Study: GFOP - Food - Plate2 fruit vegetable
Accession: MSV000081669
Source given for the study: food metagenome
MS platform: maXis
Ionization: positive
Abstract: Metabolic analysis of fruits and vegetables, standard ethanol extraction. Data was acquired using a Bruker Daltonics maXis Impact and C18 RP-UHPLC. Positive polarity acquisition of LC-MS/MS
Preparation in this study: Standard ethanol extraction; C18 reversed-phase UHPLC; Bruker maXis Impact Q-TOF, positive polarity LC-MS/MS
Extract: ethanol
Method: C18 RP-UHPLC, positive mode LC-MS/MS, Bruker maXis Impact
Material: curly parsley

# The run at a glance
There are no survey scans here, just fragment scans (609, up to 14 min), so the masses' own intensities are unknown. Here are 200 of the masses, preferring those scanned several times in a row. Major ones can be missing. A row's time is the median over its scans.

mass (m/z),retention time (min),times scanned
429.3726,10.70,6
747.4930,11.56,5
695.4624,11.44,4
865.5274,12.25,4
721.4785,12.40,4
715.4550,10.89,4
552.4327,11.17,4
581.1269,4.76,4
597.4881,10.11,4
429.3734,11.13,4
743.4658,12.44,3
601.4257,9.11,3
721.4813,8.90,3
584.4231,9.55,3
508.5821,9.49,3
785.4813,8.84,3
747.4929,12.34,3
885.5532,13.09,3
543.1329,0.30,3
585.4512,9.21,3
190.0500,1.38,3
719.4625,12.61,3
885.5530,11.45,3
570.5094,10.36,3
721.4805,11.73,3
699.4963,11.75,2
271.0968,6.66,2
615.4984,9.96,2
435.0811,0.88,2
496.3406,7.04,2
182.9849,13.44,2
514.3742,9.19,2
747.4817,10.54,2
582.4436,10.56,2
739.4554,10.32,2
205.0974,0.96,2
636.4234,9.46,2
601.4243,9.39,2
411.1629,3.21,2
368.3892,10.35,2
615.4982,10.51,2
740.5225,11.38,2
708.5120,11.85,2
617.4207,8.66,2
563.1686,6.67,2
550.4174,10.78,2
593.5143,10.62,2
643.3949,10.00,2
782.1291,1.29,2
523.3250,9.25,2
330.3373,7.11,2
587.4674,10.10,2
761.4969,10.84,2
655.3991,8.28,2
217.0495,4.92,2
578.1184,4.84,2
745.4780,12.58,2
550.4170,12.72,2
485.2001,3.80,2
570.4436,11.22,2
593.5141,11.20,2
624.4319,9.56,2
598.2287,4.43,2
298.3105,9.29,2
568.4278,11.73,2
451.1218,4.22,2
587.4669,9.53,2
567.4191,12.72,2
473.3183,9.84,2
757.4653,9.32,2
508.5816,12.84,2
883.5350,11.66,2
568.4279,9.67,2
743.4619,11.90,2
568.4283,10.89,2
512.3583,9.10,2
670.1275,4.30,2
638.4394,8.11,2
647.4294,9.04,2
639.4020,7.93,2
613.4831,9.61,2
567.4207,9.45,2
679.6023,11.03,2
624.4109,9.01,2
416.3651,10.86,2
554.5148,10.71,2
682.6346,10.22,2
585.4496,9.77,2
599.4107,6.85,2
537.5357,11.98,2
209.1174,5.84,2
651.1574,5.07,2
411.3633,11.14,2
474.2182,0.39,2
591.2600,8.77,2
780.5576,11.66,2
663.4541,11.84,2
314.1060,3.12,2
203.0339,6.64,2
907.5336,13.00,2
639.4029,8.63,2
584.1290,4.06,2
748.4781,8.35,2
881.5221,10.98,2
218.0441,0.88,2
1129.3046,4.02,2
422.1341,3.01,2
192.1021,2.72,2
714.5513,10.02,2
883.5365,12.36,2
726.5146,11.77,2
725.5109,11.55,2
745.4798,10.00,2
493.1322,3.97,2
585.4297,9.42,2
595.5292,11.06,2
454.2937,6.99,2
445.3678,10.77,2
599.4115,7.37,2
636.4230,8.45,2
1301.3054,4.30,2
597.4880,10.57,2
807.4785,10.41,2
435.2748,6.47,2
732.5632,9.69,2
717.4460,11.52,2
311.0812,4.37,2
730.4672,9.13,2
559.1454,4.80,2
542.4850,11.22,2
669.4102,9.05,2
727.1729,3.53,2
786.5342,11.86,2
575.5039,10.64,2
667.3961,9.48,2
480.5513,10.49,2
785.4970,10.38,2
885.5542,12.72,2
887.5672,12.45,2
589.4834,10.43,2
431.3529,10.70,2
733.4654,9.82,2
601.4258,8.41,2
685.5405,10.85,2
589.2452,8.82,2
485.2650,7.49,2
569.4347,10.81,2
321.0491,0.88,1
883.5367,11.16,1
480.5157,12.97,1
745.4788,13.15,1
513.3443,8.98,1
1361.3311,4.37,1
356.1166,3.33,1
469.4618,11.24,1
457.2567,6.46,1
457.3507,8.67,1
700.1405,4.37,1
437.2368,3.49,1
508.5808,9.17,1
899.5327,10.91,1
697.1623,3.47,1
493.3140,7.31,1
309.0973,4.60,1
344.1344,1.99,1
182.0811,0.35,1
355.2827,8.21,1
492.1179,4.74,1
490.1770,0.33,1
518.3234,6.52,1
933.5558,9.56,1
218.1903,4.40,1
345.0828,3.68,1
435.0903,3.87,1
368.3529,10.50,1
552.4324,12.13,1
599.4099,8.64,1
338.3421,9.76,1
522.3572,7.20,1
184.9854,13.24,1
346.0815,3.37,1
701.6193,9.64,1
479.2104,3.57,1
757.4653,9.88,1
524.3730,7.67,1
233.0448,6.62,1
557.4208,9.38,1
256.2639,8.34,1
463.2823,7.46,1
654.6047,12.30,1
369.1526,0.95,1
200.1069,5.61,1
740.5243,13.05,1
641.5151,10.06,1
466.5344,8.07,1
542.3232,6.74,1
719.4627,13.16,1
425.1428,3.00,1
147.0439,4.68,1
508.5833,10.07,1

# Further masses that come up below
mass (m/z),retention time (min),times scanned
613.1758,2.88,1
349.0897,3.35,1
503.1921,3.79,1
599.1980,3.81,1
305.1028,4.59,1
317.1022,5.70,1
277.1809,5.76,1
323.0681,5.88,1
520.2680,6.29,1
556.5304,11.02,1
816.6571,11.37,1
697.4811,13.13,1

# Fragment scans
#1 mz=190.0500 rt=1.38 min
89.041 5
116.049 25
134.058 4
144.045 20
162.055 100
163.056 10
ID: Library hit: Kynurenic acid; C10H7NO3; [M+H]+; O=C(O)c1cc(=O)c2ccccc2[nH]1.
Annotated peaks: 116.049: C8H6N+ loss of C2H2O3; 144.045: C9H6NO+ loss of CH2O2; 162.055: C9H8NO2+ loss of CO

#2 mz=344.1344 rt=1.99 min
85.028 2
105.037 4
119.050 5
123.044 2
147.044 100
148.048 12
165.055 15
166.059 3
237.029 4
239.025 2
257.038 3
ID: Tentatively Coumaroyl Hexoside, O=C(C=Cc1ccc(O)cc1)OC1OC(CO)C(O)C(O)C1O or a related isomer (C15H18O8, [M+NH4]+).
Annotated peaks: 147.044: C9H7O2+; 165.055: C9H9O3+

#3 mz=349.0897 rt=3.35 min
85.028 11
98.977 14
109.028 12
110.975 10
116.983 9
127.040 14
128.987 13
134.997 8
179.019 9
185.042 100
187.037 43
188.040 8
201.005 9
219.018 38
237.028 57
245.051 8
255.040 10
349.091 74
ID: Tentatively O=C(O)C=Cc1ccccc1OC1OC(CO)C(O)C(O)C1O or a related isomer (C15H18O8, [M+Na]+).
Annotated peaks: 85.028: C4H5O2+; 109.028: C6H5O2+; 116.983: C3HO5+; 127.040: C6H7O3+; 179.019: C5H7O7+; 185.042: C6H10NaO5+; 187.037: C9H8NaO3+; 349.091: C15H18NaO8+ precursor
Ranked candidates for C15H18O8 [M+Na]+: O=C(O)C=Cc1ccccc1OC1OC(CO)C(O)C(O)C1O, p=10%; O=C(O)C=Cc1ccc(OC2OC(CO)C(O)C(O)C2O)cc1, p=5%; O=C(C=C(O)c1ccccc1)OC1OC(CO)C(O)C(O)C1O, p=5%; none of these, p=80%

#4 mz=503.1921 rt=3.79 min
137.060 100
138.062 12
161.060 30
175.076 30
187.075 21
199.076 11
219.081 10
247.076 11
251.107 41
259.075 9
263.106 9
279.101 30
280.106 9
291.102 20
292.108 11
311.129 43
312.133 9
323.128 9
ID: Level 2: Dehydrodiconiferyl alcohol 4-O-beta-D-glucopyranoside | C26H32O11 | [M+H-H2O]+ | C1(Oc2ccc(C3Oc4c(OC)cc(C=CCO)cc4C3CO)cc2OC)OC(CO)C(O)C(O)C1O No standard was run, so an isomer is possible.
Annotated peaks: 137.060: C8H9O2+; 161.060: C10H9O2+; 175.076: C11H11O2+; 187.075: C12H11O2+; 199.076: C13H11O2+; 219.081: C16H11O+; 247.076: C17H11O2+; 251.107: C17H15O2+; 259.075: C18H11O2+; 263.106: C18H15O2+; 279.101: C18H15O3+; 291.102: C19H15O3+; 323.128: C20H19O4+

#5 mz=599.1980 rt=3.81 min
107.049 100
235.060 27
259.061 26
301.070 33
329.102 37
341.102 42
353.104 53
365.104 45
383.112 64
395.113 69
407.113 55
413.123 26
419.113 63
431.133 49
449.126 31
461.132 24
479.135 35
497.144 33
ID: Likely Phloretin + C-Hex, C-Hex, O=C(CCc1ccc(O)cc1)c1c(O)c(C2OC(CO)C(O)C(O)C2O)c(O)c(C2OC(CO)C(O)C(O)C2O)c1O (C27H34O15, [M+H]+).

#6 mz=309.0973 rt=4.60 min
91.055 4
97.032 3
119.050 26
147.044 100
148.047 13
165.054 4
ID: [M+H-H2O]+, C15H18O8, O=C(C=Cc1ccccc1O)OC1OC(CO)C(O)C(O)C1O, Glucopyranose, 1-O-[(2E)-3-(2-hydroxyphenyl)-1-oxo-2-propen-1-yl]- [level 2] A positional isomer or stereoisomer could give the same spectrum.
Annotated peaks: 147.044: C9H7O2+; 165.054: C9H9O3+

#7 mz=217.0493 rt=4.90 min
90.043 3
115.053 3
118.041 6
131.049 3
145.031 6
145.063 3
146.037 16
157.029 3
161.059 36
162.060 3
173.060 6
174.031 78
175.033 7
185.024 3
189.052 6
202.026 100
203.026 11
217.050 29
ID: [M+H]+ of C12H8O4; probably Bergapten, COc1c2ccoc2cc2oc(=O)ccc12 or a near isomer. Likely class: Coumarins and derivatives.
Annotated peaks: 146.037: C9H6O2+•; 161.059: C10H9O2+ loss of C2O2; 173.060: C11H9O2+ loss of CO2; 174.031: C10H6O3+•; 202.026: C11H6O4+•; 217.050: C12H9O4+ precursor
Ranked candidates for C12H8O4 [M+H]+: Bergapten, COc1c2ccoc2cc2oc(=O)ccc12, p=45%; methoxsalen, COc1c2occc2cc2ccc(=O)oc12, p=6%; 4-methoxyfuro[2,3-f]chromen-7-one, COc1cc2oc(=O)ccc2c2occc12, p=6%; none of these, p=43%

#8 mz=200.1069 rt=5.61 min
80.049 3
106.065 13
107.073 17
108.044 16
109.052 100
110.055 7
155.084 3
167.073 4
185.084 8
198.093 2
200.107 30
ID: Tentatively 3-(4-methylanilino)phenol, Cc1ccc(Nc2cccc(O)c2)cc1 or a related isomer (C13H13NO, [M+H]+).
Annotated peaks: 106.065: C7H8N+ loss of C6H6O; 107.073: C7H9N+•; 108.044: C6H6NO+ loss of C7H8; 109.052: C6H7NO+•; 200.107: C13H14NO+ precursor

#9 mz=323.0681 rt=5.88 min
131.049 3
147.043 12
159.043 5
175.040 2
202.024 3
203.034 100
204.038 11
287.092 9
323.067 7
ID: Tentatively CC(C)(Cl)C(O)COc1c2ccoc2cc2oc(=O)ccc12 (C16H15ClO5, [M+H]+). Likely class: Coumarins and derivatives.
Annotated peaks: 147.043: C9H7O2+; 203.034: C11H7O4+; 287.092: C16H15O5+ loss of HCl; 323.067: C16H16ClO5+ precursor
Ranked candidates for C16H15ClO5 [M+H]+: CC(C)(Cl)C(O)COc1c2ccoc2cc2oc(=O)ccc12, p=56%; CC(C)(Cl)C(O)COc1coc2cc3oc(=O)ccc3cc12 (in silico), p=3%; none of these, p=41%

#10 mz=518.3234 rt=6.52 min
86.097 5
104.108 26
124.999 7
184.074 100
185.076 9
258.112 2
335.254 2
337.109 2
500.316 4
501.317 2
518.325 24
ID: Level 3: LPC 18:3 | C26H48NO7P | [M+H]+.
Annotated peaks: 86.097: C5H12N+; 104.108: C5H14NO+; 124.999: C2H6O4P+; 184.074: C5H15NO4P+; 518.325: C26H49NO7P+ precursor

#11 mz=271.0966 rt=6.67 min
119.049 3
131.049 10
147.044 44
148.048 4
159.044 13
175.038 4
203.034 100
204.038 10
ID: Tentatively Imperatorin, CC(C)=CCOc1c2occc2cc2ccc(=O)oc12 (C16H14O4, [M+H]+).
Annotated peaks: 131.049: C9H7O+; 147.044: C9H7O2+; 159.044: C10H7O2+; 203.034: C11H7O4+ loss of C5H8
Ranked candidates for C16H14O4 [M+H]+: Imperatorin, CC(C)=CCOc1c2occc2cc2ccc(=O)oc12, p=61%; isoimperatorin, CC(C)=CCOc1c2ccoc2cc2oc(=O)ccc12, p=9%; 9-(2-methylbut-3-en-2-yloxy)furo[3,2-g]chromen-7-one, C=CC(C)(C)Oc1c2occc2cc2ccc(=O)oc12, p=9%; none of these, p=21%

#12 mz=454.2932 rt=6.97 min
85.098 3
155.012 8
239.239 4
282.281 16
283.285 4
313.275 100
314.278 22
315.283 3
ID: Level 3: LPE 16:0 | C21H44NO7P | [M+H]+.

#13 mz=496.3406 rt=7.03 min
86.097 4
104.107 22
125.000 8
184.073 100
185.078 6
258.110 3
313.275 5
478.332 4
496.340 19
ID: Fragments are those of a lysophosphatidylcholine. Mass fits LPC 16:0, C24H50NO7P, as [M+H]+.
Annotated peaks: 104.107: C5H14NO+; 125.000: C2H6O4P+; 184.073: C5H15NO4P+; 313.275: C19H37O3+; 496.340: C24H51NO7P+ precursor

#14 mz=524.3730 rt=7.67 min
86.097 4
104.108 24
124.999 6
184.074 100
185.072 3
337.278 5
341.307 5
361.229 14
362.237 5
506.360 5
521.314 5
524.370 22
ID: [M+H]+ of LPC 18:0, C26H54NO7P (rule-based lipid annotation).
Annotated peaks: 86.097: C5H12N+; 104.108: C5H14NO+; 184.074: C5H15NO4P+; 506.360: C26H53NO6P+ loss of H2O; 524.370: C26H55NO7P+ precursor

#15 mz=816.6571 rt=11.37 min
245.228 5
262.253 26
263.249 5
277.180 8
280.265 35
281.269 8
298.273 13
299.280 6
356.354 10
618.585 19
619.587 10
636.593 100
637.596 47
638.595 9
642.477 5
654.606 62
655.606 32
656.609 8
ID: Tentatively the lipid HexCer 40:1;O4 (C46H89NO10, [M+H]+).
Annotated peaks: 262.253: C18H32N+; 277.180: C17H25O3+; 298.273: C18H36NO2+; 356.354: C22H46NO2+; 618.585: C40H76NO3+; 636.593: C40H78NO4+; 654.606: C40H80NO5+

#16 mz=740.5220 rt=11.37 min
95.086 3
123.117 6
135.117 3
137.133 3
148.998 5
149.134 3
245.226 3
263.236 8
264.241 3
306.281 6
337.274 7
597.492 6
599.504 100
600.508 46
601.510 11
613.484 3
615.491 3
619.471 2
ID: phosphatidylethanolamine; PE 36:4; C41H74NO8P; [M+H]+.
Annotated peaks: 123.117: C9H15+; 263.236: C18H31O+; 337.274: C21H37O3+; 599.504: C39H67O4+

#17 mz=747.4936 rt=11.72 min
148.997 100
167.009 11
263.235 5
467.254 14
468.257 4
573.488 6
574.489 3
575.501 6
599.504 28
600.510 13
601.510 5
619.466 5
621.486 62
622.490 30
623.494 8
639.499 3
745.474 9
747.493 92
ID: Tentatively CCCCCC=CCC=CCCCCCCCC(=O)OCC(COP(=O)(O)OCC)OC(=O)CCCCCCCC=CCC=CCCCCC or a related isomer (C41H73O8P, [M+Na]+). Likely class: Glycerophospholipids.
Annotated peaks: 148.997: C2H7NaO4P+; 167.009: C2H9NaO5P+; 263.235: C16H32NaO+; 573.488: C37H65O4+; 747.493: C41H73NaO8P+ precursor

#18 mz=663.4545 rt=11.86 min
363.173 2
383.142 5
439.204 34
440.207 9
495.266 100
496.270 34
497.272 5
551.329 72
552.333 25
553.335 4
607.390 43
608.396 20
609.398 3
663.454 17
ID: Tris(2,4-di-tert-butylphenyl)phosphate, C42H63O4P, [M+H]+, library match (level 2). SMILES CC(C)(C)c1ccc(OP(=O)(Oc2ccc(C(C)(C)C)cc2C(C)(C)C)Oc2ccc(C(C)(C)C)cc2C(C)(C)C)c(C(C)(C)C)c1.
Annotated peaks: 383.142: C22H24O4P+; 439.204: C26H32O4P+; 495.266: C30H40O4P+; 551.329: C34H48O4P+; 607.390: C38H56O4P+ loss of C4H8; 663.454: C42H64O4P+ precursor

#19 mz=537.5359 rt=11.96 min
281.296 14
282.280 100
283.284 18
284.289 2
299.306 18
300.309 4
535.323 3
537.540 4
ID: Tentatively N-[2-(hexadecanoylamino)ethyl]hexadecanamide, CCCCCCCCCCCCCCCC(=O)NCCNC(=O)CCCCCCCCCCCCCCC or a related isomer (C34H68N2O2, [M+H]+).
Annotated peaks: 281.296: C18H37N2+; 282.280: C18H36NO+; 299.306: C18H39N2O+; 537.540: C34H69N2O2+ precursor

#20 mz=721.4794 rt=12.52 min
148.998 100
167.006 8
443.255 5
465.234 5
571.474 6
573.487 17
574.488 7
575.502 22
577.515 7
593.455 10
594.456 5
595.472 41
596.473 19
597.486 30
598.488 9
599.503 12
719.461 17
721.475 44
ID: CCC=CCC=CCC=CCCCCCCCC(=O)OC(COC(=O)CCCCCCCCCCCCCCC)COP(=O)(O)OCC or a close isomer (C39H71O8P, [M+Na]+).
Annotated peaks: 148.998: C2H7NaO4P+; 571.474: C37H63O4+; 597.486: C37H66NaO4+; 599.503: C37H68NaO4+; 721.475: C39H71NaO8P+ precursor
Ranked candidates for C39H71O8P [M+Na]+: CCC=CCC=CCC=CCCCCCCCC(=O)OC(COC(=O)CCCCCCCCCCCCCCC)COP(=O)(O)OCC, p=22%; CCCC=CCC=CCCCCCCCC(=O)OC(COC(=O)CCCCCCCC=CCCCCCCCC)COP(=O)(O)OCC, p=4%; CCC=CCC=CCC=CCCCCCCCCCC(=O)OC(COC(=O)CCCCCCCCCCCCC)COP(=O)(O)OCC, p=3%; none of these, p=71%

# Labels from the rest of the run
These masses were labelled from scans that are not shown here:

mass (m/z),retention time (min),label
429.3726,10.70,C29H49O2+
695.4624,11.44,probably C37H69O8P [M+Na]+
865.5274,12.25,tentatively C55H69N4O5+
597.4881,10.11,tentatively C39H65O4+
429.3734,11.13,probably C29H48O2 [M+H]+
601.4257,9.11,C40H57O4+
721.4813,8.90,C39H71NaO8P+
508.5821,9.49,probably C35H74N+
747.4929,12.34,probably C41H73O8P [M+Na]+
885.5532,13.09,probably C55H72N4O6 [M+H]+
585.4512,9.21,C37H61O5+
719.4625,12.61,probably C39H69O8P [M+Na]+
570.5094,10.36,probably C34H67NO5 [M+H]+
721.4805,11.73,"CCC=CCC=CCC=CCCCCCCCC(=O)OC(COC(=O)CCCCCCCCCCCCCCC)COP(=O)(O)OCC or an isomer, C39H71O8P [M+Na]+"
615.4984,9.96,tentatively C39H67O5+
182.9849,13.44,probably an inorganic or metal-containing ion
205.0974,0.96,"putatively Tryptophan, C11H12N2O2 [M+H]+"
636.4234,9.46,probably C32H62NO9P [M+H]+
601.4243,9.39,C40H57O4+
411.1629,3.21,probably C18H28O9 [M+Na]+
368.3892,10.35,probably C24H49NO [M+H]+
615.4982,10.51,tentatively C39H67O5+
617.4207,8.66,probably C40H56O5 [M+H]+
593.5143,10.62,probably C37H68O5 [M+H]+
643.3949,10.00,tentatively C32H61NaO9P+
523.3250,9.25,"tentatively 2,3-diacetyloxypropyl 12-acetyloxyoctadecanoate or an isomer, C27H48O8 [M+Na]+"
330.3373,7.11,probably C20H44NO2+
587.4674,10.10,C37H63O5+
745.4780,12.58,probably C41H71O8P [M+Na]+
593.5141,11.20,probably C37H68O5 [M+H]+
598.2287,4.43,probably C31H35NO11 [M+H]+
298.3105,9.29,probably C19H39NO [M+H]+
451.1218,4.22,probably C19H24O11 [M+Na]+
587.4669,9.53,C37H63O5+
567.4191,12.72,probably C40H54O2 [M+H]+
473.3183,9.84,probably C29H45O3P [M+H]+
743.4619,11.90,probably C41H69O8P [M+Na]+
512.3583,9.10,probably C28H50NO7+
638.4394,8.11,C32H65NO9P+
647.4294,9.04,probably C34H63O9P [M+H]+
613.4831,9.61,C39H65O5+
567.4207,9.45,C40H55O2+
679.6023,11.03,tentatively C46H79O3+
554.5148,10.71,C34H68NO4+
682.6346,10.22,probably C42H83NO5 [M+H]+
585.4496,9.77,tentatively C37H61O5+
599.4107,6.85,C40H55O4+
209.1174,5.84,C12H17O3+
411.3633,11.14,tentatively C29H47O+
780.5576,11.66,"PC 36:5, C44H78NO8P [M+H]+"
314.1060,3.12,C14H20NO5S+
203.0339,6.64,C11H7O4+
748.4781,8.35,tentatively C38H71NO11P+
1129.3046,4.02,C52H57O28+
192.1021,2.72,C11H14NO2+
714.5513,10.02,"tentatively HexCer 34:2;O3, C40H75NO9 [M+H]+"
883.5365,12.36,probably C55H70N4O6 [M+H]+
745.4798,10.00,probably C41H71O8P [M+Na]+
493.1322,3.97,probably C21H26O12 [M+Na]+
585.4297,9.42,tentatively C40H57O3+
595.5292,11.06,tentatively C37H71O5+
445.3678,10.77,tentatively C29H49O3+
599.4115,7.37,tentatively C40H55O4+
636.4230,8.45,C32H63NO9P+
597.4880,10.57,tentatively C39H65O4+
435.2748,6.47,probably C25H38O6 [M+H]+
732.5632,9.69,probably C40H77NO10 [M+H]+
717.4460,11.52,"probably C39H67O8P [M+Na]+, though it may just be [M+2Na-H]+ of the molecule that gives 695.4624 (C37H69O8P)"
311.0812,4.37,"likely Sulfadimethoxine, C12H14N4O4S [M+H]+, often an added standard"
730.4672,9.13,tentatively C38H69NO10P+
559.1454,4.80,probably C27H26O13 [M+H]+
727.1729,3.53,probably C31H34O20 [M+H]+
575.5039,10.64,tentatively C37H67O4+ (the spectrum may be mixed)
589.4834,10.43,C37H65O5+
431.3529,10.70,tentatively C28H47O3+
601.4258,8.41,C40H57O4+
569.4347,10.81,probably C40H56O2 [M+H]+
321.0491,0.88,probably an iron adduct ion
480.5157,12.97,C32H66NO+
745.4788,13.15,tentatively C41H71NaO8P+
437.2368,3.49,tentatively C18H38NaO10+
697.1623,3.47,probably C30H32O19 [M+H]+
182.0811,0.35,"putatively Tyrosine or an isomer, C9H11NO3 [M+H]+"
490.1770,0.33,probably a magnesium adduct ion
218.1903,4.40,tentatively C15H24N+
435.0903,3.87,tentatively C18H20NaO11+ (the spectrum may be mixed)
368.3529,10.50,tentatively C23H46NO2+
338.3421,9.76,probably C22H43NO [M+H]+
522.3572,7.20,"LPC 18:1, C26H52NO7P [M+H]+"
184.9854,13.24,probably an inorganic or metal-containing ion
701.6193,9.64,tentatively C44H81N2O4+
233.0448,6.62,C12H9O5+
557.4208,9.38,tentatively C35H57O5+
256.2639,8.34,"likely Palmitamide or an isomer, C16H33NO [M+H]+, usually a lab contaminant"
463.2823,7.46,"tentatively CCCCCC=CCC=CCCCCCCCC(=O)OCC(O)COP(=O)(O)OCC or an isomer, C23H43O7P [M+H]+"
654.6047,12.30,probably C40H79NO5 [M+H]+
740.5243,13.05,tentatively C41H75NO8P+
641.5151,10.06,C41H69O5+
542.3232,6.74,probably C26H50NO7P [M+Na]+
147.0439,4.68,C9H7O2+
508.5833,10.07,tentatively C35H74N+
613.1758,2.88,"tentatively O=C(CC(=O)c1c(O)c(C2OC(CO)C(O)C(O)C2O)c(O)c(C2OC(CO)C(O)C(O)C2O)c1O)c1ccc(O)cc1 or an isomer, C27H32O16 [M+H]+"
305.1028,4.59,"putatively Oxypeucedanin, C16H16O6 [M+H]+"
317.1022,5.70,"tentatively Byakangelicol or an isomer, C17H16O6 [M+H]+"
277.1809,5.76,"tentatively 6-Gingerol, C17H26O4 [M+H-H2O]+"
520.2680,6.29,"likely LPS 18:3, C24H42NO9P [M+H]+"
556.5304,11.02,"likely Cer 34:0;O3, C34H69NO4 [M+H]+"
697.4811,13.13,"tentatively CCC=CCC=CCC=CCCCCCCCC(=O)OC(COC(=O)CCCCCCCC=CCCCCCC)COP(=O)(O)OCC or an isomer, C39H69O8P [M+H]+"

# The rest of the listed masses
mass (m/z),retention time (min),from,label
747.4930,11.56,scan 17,"tentatively CCCCCC=CCC=CCCCCCCCC(=O)OCC(COP(=O)(O)OCC)OC(=O)CCCCCCCC=CCC=CCCCCC or an isomer, C41H73O8P [M+Na]+"
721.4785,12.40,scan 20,"CCC=CCC=CCC=CCCCCCCCC(=O)OC(COC(=O)CCCCCCCCCCCCCCC)COP(=O)(O)OCC or an isomer, C39H71O8P [M+Na]+"
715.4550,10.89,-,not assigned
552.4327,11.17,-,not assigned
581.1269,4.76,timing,probably [M+Na]+ of the molecule that gives 559.1454 (C27H26O13)
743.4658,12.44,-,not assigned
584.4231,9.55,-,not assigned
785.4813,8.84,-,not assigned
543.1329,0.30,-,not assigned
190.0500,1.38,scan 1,"putatively Kynurenic acid, C10H7NO3 [M+H]+"
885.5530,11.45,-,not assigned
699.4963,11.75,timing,probably [M+H]+ of the molecule that gives 721.4805 (C39H71O8P)
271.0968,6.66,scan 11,"tentatively Imperatorin, C16H14O4 [M+H]+"
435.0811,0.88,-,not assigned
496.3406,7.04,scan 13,"LPC 16:0, C24H50NO7P [M+H]+"
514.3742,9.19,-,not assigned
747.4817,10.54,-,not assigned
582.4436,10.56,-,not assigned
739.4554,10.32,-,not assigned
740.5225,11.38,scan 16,"PE 36:4, C41H74NO8P [M+H]+"
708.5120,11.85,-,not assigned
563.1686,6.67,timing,probably [2M+Na]+ of the molecule that gives 271.0968 (tentatively Imperatorin)
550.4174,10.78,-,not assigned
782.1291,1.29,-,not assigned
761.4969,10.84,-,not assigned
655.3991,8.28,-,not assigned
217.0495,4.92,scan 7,"likely Bergapten or an isomer, C12H8O4 [M+H]+"
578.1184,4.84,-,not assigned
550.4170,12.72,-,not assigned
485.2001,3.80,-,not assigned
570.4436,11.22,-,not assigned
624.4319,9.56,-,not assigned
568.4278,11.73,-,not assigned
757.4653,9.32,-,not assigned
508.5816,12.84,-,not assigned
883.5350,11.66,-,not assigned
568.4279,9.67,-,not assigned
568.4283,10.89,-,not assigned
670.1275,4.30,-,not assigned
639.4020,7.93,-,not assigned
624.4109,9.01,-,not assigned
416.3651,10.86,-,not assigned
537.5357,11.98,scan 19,"tentatively N-[2-(hexadecanoylamino)ethyl]hexadecanamide or an isomer, C34H68N2O2 [M+H]+, usually a lab contaminant"
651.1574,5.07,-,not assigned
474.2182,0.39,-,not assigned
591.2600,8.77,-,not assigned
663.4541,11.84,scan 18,"putatively Tris(2,4-di-tert-butylphenyl)phosphate, C42H63O4P [M+H]+, usually a lab contaminant"
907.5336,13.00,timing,probably [M+Na]+ of the molecule that gives 885.5532 (C55H72N4O6)
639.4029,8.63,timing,probably [M+Na]+ of the molecule that gives 617.4207 (C40H56O5)
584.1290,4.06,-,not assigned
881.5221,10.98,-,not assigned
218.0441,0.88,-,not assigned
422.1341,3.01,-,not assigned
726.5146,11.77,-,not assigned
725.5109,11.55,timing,probably [M+H]+ of the molecule that gives 747.4930 (C41H73O8P)
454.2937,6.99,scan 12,"LPE 16:0, C21H44NO7P [M+H]+"
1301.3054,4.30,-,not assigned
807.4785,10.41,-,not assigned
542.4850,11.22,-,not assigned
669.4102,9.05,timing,probably [M+Na]+ of the molecule that gives 647.4294 (C34H63O9P)
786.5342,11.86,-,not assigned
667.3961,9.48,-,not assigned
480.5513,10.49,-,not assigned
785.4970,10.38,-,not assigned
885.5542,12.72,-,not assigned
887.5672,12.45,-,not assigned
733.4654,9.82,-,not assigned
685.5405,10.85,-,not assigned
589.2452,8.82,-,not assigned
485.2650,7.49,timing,probably [M+Na]+ of the molecule that gives 463.2823 (tentatively CCCCCC=CCC=CCCCCCCCC(=O)OCC(O)COP(=O)(O)OCC or an isomer)
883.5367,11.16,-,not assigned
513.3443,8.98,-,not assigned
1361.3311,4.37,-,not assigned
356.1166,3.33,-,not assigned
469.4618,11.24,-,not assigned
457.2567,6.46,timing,probably [M+Na]+ of the molecule that gives 435.2748 (C25H38O6)
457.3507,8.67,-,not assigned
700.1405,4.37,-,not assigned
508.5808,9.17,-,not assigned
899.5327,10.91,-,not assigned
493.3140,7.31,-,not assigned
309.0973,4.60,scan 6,"putatively Glucopyranose, 1-O-[(2E)-3-(2-hydroxyphenyl)-1-oxo-2-propen-1-yl]- or an isomer, C15H18O8 [M+H-H2O]+"
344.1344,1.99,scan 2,"tentatively Coumaroyl Hexoside or an isomer, C15H18O8 [M+NH4]+"
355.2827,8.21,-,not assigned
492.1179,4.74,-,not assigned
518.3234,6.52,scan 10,"LPC 18:3, C26H48NO7P [M+H]+"
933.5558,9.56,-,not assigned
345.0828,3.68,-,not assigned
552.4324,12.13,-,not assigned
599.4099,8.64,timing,probably [M+H-H2O]+ of the molecule that gives 617.4207 (C40H56O5)
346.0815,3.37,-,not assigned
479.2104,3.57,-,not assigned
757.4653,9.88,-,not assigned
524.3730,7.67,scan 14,"LPC 18:0, C26H54NO7P [M+H]+"
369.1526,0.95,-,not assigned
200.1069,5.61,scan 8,"tentatively 3-(4-methylanilino)phenol or an isomer, C13H13NO [M+H]+"
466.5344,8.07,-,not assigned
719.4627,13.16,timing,probably [M+Na]+ of the molecule that gives 697.4811 (C39H69O8P)
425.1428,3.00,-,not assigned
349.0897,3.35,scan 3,"tentatively O=C(O)C=Cc1ccccc1OC1OC(CO)C(O)C(O)C1O or an isomer, C15H18O8 [M+Na]+"
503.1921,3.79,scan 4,"putatively Dehydrodiconiferyl alcohol 4-O-beta-D-glucopyranoside or an isomer, C26H32O11 [M+H-H2O]+"
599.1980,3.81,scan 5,"likely Phloretin + C-Hex, C-Hex, C27H34O15 [M+H]+"
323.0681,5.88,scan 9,"tentatively CC(C)(Cl)C(O)COc1c2ccoc2cc2oc(=O)ccc12, C16H15ClO5 [M+H]+"
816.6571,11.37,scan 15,"tentatively HexCer 40:1;O4, C46H89NO10 [M+H]+"

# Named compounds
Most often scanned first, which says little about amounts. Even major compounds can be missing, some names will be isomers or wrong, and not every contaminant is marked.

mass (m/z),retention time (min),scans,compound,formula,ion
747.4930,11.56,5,tentatively CCCCCC=CCC=CCCCCCCCC(=O)OCC(COP(=O)(O)OCC)OC(=O)CCCCCCCC=CCC=CCCCCC or an isomer,C41H73O8P,[M+Na]+
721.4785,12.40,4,CCC=CCC=CCC=CCCCCCCCC(=O)OC(COC(=O)CCCCCCCCCCCCCCC)COP(=O)(O)OCC or an isomer,C39H71O8P,[M+Na]+
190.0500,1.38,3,putatively Kynurenic acid,C10H7NO3,[M+H]+
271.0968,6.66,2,tentatively Imperatorin,C16H14O4,[M+H]+
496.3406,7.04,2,LPC 16:0,C24H50NO7P,[M+H]+
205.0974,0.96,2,putatively Tryptophan,C11H12N2O2,[M+H]+
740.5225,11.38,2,PE 36:4,C41H74NO8P,[M+H]+
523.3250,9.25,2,"tentatively 2,3-diacetyloxypropyl 12-acetyloxyoctadecanoate or an isomer",C27H48O8,[M+Na]+
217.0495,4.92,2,likely Bergapten or an isomer,C12H8O4,[M+H]+
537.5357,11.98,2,"tentatively N-[2-(hexadecanoylamino)ethyl]hexadecanamide or an isomer, usually a lab contaminant",C34H68N2O2,[M+H]+
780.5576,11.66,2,PC 36:5,C44H78NO8P,[M+H]+
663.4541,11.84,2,"putatively Tris(2,4-di-tert-butylphenyl)phosphate, usually a lab contaminant",C42H63O4P,[M+H]+
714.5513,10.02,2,tentatively HexCer 34:2;O3,C40H75NO9,[M+H]+
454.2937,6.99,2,LPE 16:0,C21H44NO7P,[M+H]+
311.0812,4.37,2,"likely Sulfadimethoxine, often an added standard",C12H14N4O4S,[M+H]+
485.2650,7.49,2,tentatively CCCCCC=CCC=CCCCCCCCC(=O)OCC(O)COP(=O)(O)OCC or an isomer,C23H43O7P,probably [M+Na]+
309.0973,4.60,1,"putatively Glucopyranose, 1-O-[(2E)-3-(2-hydroxyphenyl)-1-oxo-2-propen-1-yl]- or an isomer",C15H18O8,[M+H-H2O]+
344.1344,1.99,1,tentatively Coumaroyl Hexoside or an isomer,C15H18O8,[M+NH4]+
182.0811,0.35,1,putatively Tyrosine or an isomer,C9H11NO3,[M+H]+
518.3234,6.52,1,LPC 18:3,C26H48NO7P,[M+H]+
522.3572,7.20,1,LPC 18:1,C26H52NO7P,[M+H]+
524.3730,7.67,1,LPC 18:0,C26H54NO7P,[M+H]+
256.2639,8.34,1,"likely Palmitamide or an isomer, usually a lab contaminant",C16H33NO,[M+H]+
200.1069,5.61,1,tentatively 3-(4-methylanilino)phenol or an isomer,C13H13NO,[M+H]+
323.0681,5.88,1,tentatively CC(C)(Cl)C(O)COc1c2ccoc2cc2oc(=O)ccc12,C16H15ClO5,[M+H]+
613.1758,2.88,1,tentatively O=C(CC(=O)c1c(O)c(C2OC(CO)C(O)C(O)C2O)c(O)c(C2OC(CO)C(O)C(O)C2O)c1O)c1ccc(O)cc1 or an isomer,C27H32O16,[M+H]+
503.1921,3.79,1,putatively Dehydrodiconiferyl alcohol 4-O-beta-D-glucopyranoside or an isomer,C26H32O11,[M+H-H2O]+
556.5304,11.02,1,likely Cer 34:0;O3,C34H69NO4,[M+H]+
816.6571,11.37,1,tentatively HexCer 40:1;O4,C46H89NO10,[M+H]+
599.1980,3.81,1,"likely Phloretin + C-Hex, C-Hex",C27H34O15,[M+H]+
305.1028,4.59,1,putatively Oxypeucedanin,C16H16O6,[M+H]+
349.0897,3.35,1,tentatively O=C(O)C=Cc1ccccc1OC1OC(CO)C(O)C(O)C1O or an isomer,C15H18O8,[M+Na]+
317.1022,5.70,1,tentatively Byakangelicol or an isomer,C17H16O6,[M+H]+
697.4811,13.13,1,tentatively CCC=CCC=CCC=CCCCCCCCC(=O)OC(COC(=O)CCCCCCCC=CCCCCCC)COP(=O)(O)OCC or an isomer,C39H69O8P,[M+H]+
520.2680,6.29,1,likely LPS 18:3,C24H42NO9P,[M+H]+
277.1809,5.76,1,tentatively 6-Gingerol,C17H26O4,[M+H-H2O]+